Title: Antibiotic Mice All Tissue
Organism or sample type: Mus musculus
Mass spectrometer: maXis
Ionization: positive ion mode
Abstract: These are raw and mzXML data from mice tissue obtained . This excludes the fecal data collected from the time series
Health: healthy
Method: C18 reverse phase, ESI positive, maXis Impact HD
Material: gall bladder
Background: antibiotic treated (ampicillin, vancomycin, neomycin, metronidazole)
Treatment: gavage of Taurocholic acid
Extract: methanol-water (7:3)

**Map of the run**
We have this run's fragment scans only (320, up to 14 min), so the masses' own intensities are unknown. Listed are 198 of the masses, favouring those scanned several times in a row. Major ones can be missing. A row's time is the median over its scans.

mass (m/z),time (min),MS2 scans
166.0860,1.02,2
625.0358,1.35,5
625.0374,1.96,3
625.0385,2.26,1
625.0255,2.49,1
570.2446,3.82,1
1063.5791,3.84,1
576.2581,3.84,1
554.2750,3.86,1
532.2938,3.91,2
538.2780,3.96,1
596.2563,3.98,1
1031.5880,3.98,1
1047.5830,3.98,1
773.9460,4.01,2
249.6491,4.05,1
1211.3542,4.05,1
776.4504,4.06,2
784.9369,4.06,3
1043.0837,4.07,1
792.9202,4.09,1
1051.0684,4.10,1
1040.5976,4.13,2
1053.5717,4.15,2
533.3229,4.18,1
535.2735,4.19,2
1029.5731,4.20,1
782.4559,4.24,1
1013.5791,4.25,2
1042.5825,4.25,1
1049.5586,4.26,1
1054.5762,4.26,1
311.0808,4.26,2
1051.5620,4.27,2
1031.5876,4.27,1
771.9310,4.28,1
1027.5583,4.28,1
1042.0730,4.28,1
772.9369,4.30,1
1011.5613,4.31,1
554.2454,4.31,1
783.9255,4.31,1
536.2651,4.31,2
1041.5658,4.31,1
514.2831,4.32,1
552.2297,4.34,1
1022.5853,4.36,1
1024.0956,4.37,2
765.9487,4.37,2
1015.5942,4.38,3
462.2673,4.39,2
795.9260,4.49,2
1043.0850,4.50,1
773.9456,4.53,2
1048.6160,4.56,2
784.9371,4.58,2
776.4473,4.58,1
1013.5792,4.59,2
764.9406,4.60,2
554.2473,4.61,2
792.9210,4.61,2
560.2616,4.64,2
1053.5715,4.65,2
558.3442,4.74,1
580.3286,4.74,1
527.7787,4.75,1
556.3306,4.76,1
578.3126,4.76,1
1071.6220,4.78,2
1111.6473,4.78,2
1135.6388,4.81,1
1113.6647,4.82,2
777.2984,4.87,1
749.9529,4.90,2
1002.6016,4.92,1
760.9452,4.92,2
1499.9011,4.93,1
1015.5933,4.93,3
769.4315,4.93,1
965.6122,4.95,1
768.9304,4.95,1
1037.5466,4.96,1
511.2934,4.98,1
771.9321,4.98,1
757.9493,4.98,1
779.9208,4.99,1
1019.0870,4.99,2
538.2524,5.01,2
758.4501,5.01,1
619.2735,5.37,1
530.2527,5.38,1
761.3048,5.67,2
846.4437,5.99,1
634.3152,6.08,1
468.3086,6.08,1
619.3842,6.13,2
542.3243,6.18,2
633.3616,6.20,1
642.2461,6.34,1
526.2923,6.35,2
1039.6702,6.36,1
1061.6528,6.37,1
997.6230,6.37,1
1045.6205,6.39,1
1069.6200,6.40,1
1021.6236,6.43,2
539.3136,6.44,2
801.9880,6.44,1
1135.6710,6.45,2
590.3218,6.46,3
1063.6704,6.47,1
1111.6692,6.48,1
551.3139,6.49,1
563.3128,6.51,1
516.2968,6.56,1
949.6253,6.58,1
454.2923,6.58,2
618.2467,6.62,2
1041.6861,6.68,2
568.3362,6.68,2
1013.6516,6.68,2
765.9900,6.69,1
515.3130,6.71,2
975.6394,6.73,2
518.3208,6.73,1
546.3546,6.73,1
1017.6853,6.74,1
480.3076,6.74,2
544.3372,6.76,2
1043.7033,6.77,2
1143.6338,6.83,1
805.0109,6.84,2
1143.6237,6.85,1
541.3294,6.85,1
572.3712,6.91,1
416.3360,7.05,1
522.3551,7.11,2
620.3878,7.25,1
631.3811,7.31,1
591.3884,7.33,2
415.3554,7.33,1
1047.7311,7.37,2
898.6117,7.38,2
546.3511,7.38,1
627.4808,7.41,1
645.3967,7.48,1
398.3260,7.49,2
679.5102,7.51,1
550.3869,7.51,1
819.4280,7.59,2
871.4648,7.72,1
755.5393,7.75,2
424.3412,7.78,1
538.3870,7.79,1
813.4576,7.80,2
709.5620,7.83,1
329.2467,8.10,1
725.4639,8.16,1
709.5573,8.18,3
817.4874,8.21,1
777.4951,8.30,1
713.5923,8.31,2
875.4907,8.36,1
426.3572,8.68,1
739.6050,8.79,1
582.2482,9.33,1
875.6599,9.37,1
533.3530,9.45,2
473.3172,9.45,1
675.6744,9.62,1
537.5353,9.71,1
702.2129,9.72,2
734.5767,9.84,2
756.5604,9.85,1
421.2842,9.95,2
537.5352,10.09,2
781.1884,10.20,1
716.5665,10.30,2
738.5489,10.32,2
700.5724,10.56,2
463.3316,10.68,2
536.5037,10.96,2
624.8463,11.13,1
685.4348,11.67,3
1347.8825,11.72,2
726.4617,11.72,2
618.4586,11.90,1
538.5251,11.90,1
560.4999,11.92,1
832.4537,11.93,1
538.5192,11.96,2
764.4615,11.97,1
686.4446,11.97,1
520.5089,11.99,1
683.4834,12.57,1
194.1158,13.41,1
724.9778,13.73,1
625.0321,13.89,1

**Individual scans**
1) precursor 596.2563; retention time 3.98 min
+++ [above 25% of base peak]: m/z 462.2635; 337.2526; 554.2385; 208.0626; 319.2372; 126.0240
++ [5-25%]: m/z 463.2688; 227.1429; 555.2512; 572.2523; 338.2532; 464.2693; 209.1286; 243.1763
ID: [M+H]+ of C26H45NO10S2; a weak lead is 3-Sulfocholyltaurine, CC(CCC(=O)NCCS(=O)(=O)O)C1CCC2C3C(O)CC4CC(OS(=O)(=O)O)CCC4(C)C3CC(O)C12C or something close to it.
Assigned peaks: 208.0626 C7H14NO4S+ | 227.1429 C16H19O+ | 243.1763 C14H27OS+ | 337.2526 C24H33O+
Candidates for C26H45NO10S2 [M+H]+, with the chance of each: 3-Sulfocholyltaurine, CC(CCC(=O)NCCS(=O)(=O)O)C1CCC2C3C(O)CC4CC(OS(=O)(=O)O)CCC4(C)C3CC(O)C12C, p=21% | CC(CCC(=O)NCCS(=O)(=O)O)C1CCC2C3C(OS(=O)(=O)O)CC4CC(O)CCC4(C)C3CC(O)C12C, p=6% | CC(CCC(=O)NCCS(=O)(=O)O)C1CCC2C3C(OS(=O)(=O)O)C(O)C4CC(O)CCC4(C)C3CCC12C, p=6% | none of these, p=67%

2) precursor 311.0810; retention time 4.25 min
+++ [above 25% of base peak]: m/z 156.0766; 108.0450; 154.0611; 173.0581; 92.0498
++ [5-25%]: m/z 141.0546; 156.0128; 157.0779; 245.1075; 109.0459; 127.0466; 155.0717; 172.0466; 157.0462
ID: [M+H]+ of C12H14N4O4S, probably Sulfadimethoxine, COc1cc(NS(=O)(=O)c2ccc(N)cc2)nc(OC)n1.
Assigned peaks: 92.0498 C6H6N+ | 108.0450 C6H6NO+ | 141.0546 C7H9O3+ | 154.0611 C6H8N3O2+ | 156.0766 C6H10N3O2+ | 173.0581 C9H7N3O+•
Candidates for C12H14N4O4S [M+H]+, with the chance of each: Sulfadimethoxine, COc1cc(NS(=O)(=O)c2ccc(N)cc2)nc(OC)n1, p=77% | Sulfadoxine, COc1ncnc(NS(=O)(=O)c2ccc(N)cc2)c1OC, p=8% | sulphamoprine, COc1cc(OC)nc(NS(=O)(=O)c2ccc(N)cc2)n1, p=7% | none of these, p=8%

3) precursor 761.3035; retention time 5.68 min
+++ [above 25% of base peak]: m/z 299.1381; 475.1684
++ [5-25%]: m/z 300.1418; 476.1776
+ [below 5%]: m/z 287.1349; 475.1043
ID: [M+H]+ of C39H44N4O12; a weak lead is Bilirubin glucuronide, C=CC1=C(C)C(=Cc2[nH]c(Cc3[nH]c(C=C4NC(=O)C(C)=C4C=C)c(C)c3CCC(=O)O)c(CCC(=O)OC3OC(C(=O)O)C(O)C(O)C3O)c2C)NC1=O or something close to it.
Assigned peaks: 299.1381 C17H19N2O3+ | 476.1776 C20H30NO12+
Candidates for C39H44N4O12 [M+H]+, with the chance of each: Bilirubin glucuronide, C=CC1=C(C)C(=Cc2[nH]c(Cc3[nH]c(C=C4NC(=O)C(C)=C4C=C)c(C)c3CCC(=O)O)c(CCC(=O)OC3OC(C(=O)O)C(O)C(O)C3O)c2C)NC1=O, p=23% | mono(glucosyluronic acid)bilirubin, C=CC1=C(C)C(=Cc2[nH]c(Cc3[nH]c(C=C4NC(=O)C(C)=C4C=C)c(C)c3CCC(=O)OC3OC(C(=O)O)C(O)C(O)C3O)c(CCC(=O)O)c2C)NC1=O, p=21% | C=CC1=C(C)C(=Cc2[nH]c(Cc3[nH]c(C=C4NC(=O)C(C)=C4C=C)c(C)c3CCC(=O)O)c(CCC(=O)OC3C(O)C(O)OC(C(=O)O)C3O)c2C)NC1=O, p=3% | C=CC1=C(C)C(=Cc2[nH]c(Cc3[nH]c(C=C4NC(=O)C(C)=C4C=C)c(C)c3CCC(=O)O)c(CCC(=O)OC3C(O)OC(C(=O)O)C(O)C3O)c2C)NC1=O, p=3% | none of these, p=50%

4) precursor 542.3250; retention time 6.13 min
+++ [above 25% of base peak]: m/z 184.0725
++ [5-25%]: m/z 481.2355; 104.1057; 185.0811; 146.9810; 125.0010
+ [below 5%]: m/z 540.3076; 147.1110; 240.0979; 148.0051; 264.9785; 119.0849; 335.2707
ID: Probably LPC 20:5, C28H48NO7P, as [M+H]+.
Assigned peaks: 184.0725 C5H15NO4P+ | 185.0811 C9H13O4+

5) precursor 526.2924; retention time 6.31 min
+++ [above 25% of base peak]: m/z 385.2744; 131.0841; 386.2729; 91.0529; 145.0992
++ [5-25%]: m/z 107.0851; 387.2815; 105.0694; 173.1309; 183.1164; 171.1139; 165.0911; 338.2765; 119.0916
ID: Fragments are those of a lysophosphatidylethanolamine. Mass fits LPE 22:6, C27H44NO7P, as [M+H]+.
Assigned peaks: 105.0694 C8H9+ | 107.0851 C8H11+ | 165.0911 C10H13O2+ | 183.1164 C14H15+ | 385.2744 C25H37O3+

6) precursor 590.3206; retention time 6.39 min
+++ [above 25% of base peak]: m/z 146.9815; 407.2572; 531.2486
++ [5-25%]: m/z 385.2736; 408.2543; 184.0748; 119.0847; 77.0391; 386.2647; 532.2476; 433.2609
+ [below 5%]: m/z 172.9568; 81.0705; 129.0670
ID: A weak lead: LPC 22:6, C30H50NO7P, [M+Na]+.
Assigned peaks: 77.0391 C6H5+ | 81.0705 C6H9+ | 119.0847 C9H11+ | 146.9815 C2H5NaO4P+ | 184.0748 C12H10NO+ | 385.2736 C25H37O3+ | 531.2486 C27H41NaO7P+ (loss of C3H9N)

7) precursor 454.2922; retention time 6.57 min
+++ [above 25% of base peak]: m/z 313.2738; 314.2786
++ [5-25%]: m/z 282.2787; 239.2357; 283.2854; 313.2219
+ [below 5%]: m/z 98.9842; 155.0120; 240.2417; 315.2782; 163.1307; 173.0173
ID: lysophosphatidylethanolamine; LPE 16:0; C21H44NO7P; [M+H]+.
Assigned peaks: 98.9842 H4O4P+ | 239.2357 C16H31O+ | 282.2787 C18H36NO+ | 313.2738 C19H37O3+

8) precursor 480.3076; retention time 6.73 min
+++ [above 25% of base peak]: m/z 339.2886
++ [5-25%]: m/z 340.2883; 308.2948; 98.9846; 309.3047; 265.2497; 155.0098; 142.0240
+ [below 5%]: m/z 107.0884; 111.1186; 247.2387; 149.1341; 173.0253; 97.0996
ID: Level 3: LPE 18:1 | C23H46NO7P | [M+H]+.
Assigned peaks: 98.9846 H4O4P+ | 155.0098 C3H8O5P+ | 308.2948 C20H38NO+ | 339.2886 C21H39O3+

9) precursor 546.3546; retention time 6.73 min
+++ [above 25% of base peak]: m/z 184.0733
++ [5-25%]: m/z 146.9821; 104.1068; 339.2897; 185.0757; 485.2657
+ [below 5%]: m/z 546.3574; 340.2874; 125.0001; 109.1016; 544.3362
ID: A weak lead: LPC 20:3, C28H52NO7P, [M+H]+.
Assigned peaks: 104.1068 C5H14NO+ | 184.0733 C5H15NO4P+ | 339.2897 C21H39O3+ | 546.3574 precursor

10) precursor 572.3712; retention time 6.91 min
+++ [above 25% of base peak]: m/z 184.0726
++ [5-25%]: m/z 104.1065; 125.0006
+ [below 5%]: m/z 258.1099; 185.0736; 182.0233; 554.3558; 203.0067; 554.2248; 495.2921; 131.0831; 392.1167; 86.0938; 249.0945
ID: Level 3: LPC 22:4 | C30H54NO7P | [M+H]+.
Assigned peaks: 104.1065 C5H14NO+ | 125.0006 C2H6O4P+ | 184.0726 C5H15NO4P+ | 258.1099 C8H21NO6P+

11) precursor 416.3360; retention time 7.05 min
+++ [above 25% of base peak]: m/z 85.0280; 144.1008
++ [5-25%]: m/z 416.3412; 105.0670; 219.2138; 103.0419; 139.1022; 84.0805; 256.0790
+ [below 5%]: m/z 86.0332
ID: CAR 16:0;O, C23H45NO5, [M+H]+; acylcarnitine by its class-specific fragments.
Assigned peaks: 84.0805 C5H10N+ | 85.0280 C4H5O2+ | 144.1008 C7H14NO2+ | 416.3412 precursor

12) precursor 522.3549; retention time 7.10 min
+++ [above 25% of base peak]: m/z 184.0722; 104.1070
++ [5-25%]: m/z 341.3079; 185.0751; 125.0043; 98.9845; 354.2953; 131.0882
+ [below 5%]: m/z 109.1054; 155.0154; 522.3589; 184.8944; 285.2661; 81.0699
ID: lysophosphatidylcholine; LPC 18:1; C26H52NO7P; [M+H]+. Double-bond position and branching are not determined.
Assigned peaks: 98.9845 H4O4P+ | 104.1070 C5H14NO+ | 184.0722 C5H15NO4P+ | 341.3079 C24H39N+• | 522.3589 precursor

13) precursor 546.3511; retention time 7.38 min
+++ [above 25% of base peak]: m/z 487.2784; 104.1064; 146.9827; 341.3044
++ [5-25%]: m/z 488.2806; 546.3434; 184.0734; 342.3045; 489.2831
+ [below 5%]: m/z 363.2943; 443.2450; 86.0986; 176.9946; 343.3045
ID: [M+Na]+ of LPC 18:0, C26H54NO7P; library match, given at the level the spectrum supports.
Assigned peaks: 104.1064 C5H14NO+ | 341.3044 C21H41O3+ | 487.2784 C23H45NaO7P+ (loss of C3H9N)

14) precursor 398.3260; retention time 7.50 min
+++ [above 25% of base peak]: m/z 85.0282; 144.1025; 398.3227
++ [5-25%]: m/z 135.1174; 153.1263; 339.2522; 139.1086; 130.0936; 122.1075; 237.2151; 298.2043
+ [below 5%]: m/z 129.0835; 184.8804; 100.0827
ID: CAR 16:1, C23H43NO4, [M+H]+; acylcarnitine by its class-specific fragments.
Assigned peaks: 85.0282 C4H5O2+ | 135.1174 C10H15+ | 144.1025 C7H14NO2+ | 153.1263 C10H17O+ | 339.2522 C20H35O4+ (loss of C3H9N) | 398.3227 precursor

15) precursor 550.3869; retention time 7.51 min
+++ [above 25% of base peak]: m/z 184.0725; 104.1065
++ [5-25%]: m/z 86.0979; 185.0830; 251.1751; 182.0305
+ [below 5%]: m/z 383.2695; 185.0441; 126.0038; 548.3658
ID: Lipid: LPC 20:1 (C28H56NO7P, [M+H]+).
Assigned peaks: 104.1065 C5H14NO+ | 184.0725 C5H15NO4P+

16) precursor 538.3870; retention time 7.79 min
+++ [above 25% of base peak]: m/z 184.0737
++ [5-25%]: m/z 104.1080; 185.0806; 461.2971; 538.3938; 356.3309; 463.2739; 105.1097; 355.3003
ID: Fragments are those of a lysophosphatidylcholine. Mass fits LPC 19:0, C27H56NO7P, as [M+H]+.
Assigned peaks: 184.0737 C5H15NO4P+ | 185.0806 C9H13O4+ | 355.3003 C25H39O+ | 356.3309 C25H42N+

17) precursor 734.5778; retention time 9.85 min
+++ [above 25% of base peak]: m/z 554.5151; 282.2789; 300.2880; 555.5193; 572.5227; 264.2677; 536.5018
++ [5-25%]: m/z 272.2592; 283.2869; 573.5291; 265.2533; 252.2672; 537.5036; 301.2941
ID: Likely formula C40H79NO10 ([M+H]+, ion C40H80NO10+).
Assigned peaks: 252.2672 C17H34N+ | 264.2677 C18H34N+ | 265.2533 C18H33O+ | 272.2592 C16H34NO2+ | 282.2789 C18H36NO+ | 300.2880 C18H38NO2+ | 536.5018 C34H66NO3+ | 554.5151 C34H68NO4+ | 572.5227 C34H70NO5+

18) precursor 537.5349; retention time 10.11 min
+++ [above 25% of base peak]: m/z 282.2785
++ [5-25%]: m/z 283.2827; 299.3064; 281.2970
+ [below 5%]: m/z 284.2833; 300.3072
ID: [M+H]+ of C34H68N2O2; a weak lead is N-[2-(hexadecanoylamino)ethyl]hexadecanamide, CCCCCCCCCCCCCCCC(=O)NCCNC(=O)CCCCCCCCCCCCCCC or something close to it. Class: Fatty Acyls.
Assigned peaks: 282.2785 C18H36NO+ | 299.3064 C18H39N2O+

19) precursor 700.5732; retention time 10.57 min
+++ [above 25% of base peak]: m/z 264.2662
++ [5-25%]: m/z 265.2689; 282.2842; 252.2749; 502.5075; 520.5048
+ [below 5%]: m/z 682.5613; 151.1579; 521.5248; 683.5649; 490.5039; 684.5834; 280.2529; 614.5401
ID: Fragments are those of a hexosylceramide. Mass fits HexCer 18:1;O2/16:0, C40H77NO8, as [M+H]+.
Assigned peaks: 682.5613 C40H76NO7+ (loss of H2O)

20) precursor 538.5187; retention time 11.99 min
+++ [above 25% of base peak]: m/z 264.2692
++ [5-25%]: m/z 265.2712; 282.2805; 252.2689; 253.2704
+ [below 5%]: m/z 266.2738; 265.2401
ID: [M+H]+ of Cer 18:1;O2/16:0, C34H67NO3 (rule-based lipid annotation).
Assigned peaks: 252.2689 C17H34N+ | 264.2692 C18H34N+

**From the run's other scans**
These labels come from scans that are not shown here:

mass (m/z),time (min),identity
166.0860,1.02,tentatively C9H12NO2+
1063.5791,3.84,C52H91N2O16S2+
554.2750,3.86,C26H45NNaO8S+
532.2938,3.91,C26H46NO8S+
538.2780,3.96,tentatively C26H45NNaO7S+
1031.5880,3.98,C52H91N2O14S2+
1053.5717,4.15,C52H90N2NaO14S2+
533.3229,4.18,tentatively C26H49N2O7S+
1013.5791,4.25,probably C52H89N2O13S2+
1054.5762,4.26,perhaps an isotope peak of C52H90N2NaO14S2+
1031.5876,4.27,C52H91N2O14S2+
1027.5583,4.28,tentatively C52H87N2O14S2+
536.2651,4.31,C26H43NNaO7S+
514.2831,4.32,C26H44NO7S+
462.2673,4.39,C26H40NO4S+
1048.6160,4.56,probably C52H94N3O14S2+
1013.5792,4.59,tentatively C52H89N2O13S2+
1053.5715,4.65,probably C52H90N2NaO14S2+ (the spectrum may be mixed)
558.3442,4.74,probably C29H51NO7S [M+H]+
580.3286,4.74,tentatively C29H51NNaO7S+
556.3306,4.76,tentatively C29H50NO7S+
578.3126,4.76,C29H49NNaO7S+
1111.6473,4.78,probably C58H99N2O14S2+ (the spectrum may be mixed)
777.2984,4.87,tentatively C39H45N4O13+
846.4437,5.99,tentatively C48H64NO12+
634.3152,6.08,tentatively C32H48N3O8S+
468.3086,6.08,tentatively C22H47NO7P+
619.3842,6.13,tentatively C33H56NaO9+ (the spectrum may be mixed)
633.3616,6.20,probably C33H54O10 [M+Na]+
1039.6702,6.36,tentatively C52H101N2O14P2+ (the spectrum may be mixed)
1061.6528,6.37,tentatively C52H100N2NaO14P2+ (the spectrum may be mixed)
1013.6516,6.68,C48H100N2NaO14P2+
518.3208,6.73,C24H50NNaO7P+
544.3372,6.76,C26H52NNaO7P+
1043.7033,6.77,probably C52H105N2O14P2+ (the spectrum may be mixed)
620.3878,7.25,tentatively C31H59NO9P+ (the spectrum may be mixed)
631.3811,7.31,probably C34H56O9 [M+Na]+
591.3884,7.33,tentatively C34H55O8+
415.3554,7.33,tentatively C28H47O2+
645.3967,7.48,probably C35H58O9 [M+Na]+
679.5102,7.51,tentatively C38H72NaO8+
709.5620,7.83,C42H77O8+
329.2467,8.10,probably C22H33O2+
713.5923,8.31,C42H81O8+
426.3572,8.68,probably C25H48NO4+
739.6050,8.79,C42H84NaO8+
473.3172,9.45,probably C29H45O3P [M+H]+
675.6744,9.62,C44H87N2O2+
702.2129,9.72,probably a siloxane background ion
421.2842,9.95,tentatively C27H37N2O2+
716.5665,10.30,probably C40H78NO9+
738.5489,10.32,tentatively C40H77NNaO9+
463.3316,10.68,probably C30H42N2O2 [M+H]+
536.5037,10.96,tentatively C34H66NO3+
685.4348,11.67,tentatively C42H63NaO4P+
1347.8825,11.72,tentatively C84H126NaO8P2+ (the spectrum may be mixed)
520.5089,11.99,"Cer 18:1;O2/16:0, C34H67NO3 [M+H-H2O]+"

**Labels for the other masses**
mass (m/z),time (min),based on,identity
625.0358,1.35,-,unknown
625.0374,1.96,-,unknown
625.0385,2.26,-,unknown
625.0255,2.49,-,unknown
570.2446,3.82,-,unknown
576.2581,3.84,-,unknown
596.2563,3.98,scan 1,"tentatively 3-Sulfocholyltaurine or an isomer, C26H45NO10S2 [M+H]+"
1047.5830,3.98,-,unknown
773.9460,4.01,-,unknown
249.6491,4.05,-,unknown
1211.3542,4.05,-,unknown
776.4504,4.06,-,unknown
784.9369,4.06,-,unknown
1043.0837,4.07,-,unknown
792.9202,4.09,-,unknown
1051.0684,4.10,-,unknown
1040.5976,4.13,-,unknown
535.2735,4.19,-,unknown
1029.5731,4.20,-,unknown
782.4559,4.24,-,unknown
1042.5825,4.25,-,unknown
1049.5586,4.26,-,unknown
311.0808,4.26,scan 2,"likely Sulfadimethoxine, C12H14N4O4S [M+H]+, often an added standard"
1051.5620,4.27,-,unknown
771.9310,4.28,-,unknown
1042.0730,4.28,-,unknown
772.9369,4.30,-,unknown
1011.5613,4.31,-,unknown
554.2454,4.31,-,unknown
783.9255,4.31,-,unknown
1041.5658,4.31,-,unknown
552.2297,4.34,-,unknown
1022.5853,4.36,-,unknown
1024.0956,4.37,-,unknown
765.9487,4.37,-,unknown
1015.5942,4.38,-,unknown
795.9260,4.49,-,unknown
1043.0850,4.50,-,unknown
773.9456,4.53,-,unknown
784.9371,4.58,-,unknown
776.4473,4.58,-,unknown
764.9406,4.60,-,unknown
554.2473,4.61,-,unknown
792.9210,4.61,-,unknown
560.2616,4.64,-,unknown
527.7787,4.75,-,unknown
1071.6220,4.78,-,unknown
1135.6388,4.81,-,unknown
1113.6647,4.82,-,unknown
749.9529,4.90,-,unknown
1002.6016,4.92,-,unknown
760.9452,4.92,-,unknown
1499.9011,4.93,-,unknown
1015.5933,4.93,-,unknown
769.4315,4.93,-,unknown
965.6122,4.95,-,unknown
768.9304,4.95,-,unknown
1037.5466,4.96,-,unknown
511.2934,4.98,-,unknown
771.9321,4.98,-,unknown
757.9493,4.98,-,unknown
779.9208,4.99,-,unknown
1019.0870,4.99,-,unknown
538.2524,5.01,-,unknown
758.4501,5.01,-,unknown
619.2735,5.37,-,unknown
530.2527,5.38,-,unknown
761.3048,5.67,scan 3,"tentatively Bilirubin glucuronide or an isomer, C39H44N4O12 [M+H]+"
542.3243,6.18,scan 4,"likely LPC 20:5, C28H48NO7P [M+H]+"
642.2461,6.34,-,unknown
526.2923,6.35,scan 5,"LPE 22:6, C27H44NO7P [M+H]+"
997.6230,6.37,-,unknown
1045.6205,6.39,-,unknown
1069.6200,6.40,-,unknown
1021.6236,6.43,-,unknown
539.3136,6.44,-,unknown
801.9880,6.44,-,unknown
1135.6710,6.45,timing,probably [2M+H]+ of the molecule that gives 590.3218 (tentatively LPC 22:6)
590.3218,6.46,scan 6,"tentatively LPC 22:6, C30H50NO7P [M+Na]+"
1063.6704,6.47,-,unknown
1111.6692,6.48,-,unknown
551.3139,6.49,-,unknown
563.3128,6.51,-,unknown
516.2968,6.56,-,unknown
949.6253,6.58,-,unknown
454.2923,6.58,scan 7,"LPE 16:0, C21H44NO7P [M+H]+"
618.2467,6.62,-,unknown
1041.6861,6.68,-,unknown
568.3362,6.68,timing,probably [M+Na]+ of the molecule that gives 546.3546 (tentatively LPC 20:3)
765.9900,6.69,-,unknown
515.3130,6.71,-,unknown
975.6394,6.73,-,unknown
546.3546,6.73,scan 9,"tentatively LPC 20:3, C28H52NO7P [M+H]+"
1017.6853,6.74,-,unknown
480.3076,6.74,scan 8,"LPE 18:1, C23H46NO7P [M+H]+"
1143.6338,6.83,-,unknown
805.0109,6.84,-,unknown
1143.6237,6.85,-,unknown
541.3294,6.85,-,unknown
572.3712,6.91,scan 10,"LPC 22:4, C30H54NO7P [M+H]+"
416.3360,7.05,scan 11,"CAR 16:0;O, C23H45NO5 [M+H]+"
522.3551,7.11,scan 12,"LPC 18:1, C26H52NO7P [M+H]+"
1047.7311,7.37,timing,probably [2M+H]+ of the molecule that gives 546.3511 (putatively LPC 18:0)
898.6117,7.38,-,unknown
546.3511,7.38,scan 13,"putatively LPC 18:0, C26H54NO7P [M+Na]+"
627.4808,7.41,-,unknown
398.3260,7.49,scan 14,"CAR 16:1, C23H43NO4 [M+H]+"
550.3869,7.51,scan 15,"LPC 20:1, C28H56NO7P [M+H]+"
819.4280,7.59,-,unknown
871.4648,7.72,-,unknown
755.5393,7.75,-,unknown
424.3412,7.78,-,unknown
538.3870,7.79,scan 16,"LPC 19:0, C27H56NO7P [M+H]+"
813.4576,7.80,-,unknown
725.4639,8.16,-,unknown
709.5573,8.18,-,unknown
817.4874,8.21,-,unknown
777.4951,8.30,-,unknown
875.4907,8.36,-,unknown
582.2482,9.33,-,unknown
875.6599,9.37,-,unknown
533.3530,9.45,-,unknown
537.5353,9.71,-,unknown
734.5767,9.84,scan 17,probably C40H79NO10 [M+H]+
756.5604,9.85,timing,probably [M+Na]+ of the molecule that gives 734.5767 (C40H79NO10)
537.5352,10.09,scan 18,"tentatively N-[2-(hexadecanoylamino)ethyl]hexadecanamide or an isomer, C34H68N2O2 [M+H]+, usually a lab contaminant"
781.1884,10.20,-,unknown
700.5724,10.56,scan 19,"HexCer 18:1;O2/16:0, C40H77NO8 [M+H]+"
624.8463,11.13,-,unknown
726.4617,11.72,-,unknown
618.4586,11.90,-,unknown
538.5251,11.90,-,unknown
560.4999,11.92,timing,probably [M+Na]+ of the molecule that gives 538.5192 (Cer 18:1;O2/16:0)
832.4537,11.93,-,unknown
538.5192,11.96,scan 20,"Cer 18:1;O2/16:0, C34H67NO3 [M+H]+"
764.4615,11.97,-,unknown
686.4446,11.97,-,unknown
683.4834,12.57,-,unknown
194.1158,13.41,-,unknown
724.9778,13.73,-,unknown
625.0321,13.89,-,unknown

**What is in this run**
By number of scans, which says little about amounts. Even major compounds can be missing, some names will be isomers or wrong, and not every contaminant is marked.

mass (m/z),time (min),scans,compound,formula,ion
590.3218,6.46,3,tentatively LPC 22:6,C30H50NO7P,[M+Na]+
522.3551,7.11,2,LPC 18:1,C26H52NO7P,[M+H]+
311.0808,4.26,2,"likely Sulfadimethoxine, often an added standard",C12H14N4O4S,[M+H]+
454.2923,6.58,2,LPE 16:0,C21H44NO7P,[M+H]+
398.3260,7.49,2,CAR 16:1,C23H43NO4,[M+H]+
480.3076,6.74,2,LPE 18:1,C23H46NO7P,[M+H]+
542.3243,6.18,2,likely LPC 20:5,C28H48NO7P,[M+H]+
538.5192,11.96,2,Cer 18:1;O2/16:0,C34H67NO3,[M+H]+
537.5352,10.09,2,"tentatively N-[2-(hexadecanoylamino)ethyl]hexadecanamide or an isomer, usually a lab contaminant",C34H68N2O2,[M+H]+
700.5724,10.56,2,HexCer 18:1;O2/16:0,C40H77NO8,[M+H]+
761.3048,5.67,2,tentatively Bilirubin glucuronide or an isomer,C39H44N4O12,[M+H]+
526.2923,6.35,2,LPE 22:6,C27H44NO7P,[M+H]+
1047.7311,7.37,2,putatively LPC 18:0,C26H54NO7P,probably [2M+H]+
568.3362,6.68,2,tentatively LPC 20:3,C28H52NO7P,probably [M+Na]+
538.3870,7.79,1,LPC 19:0,C27H56NO7P,[M+H]+
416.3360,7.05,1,CAR 16:0;O,C23H45NO5,[M+H]+
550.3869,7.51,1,LPC 20:1,C28H56NO7P,[M+H]+
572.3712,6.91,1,LPC 22:4,C30H54NO7P,[M+H]+
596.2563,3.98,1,tentatively 3-Sulfocholyltaurine or an isomer,C26H45NO10S2,[M+H]+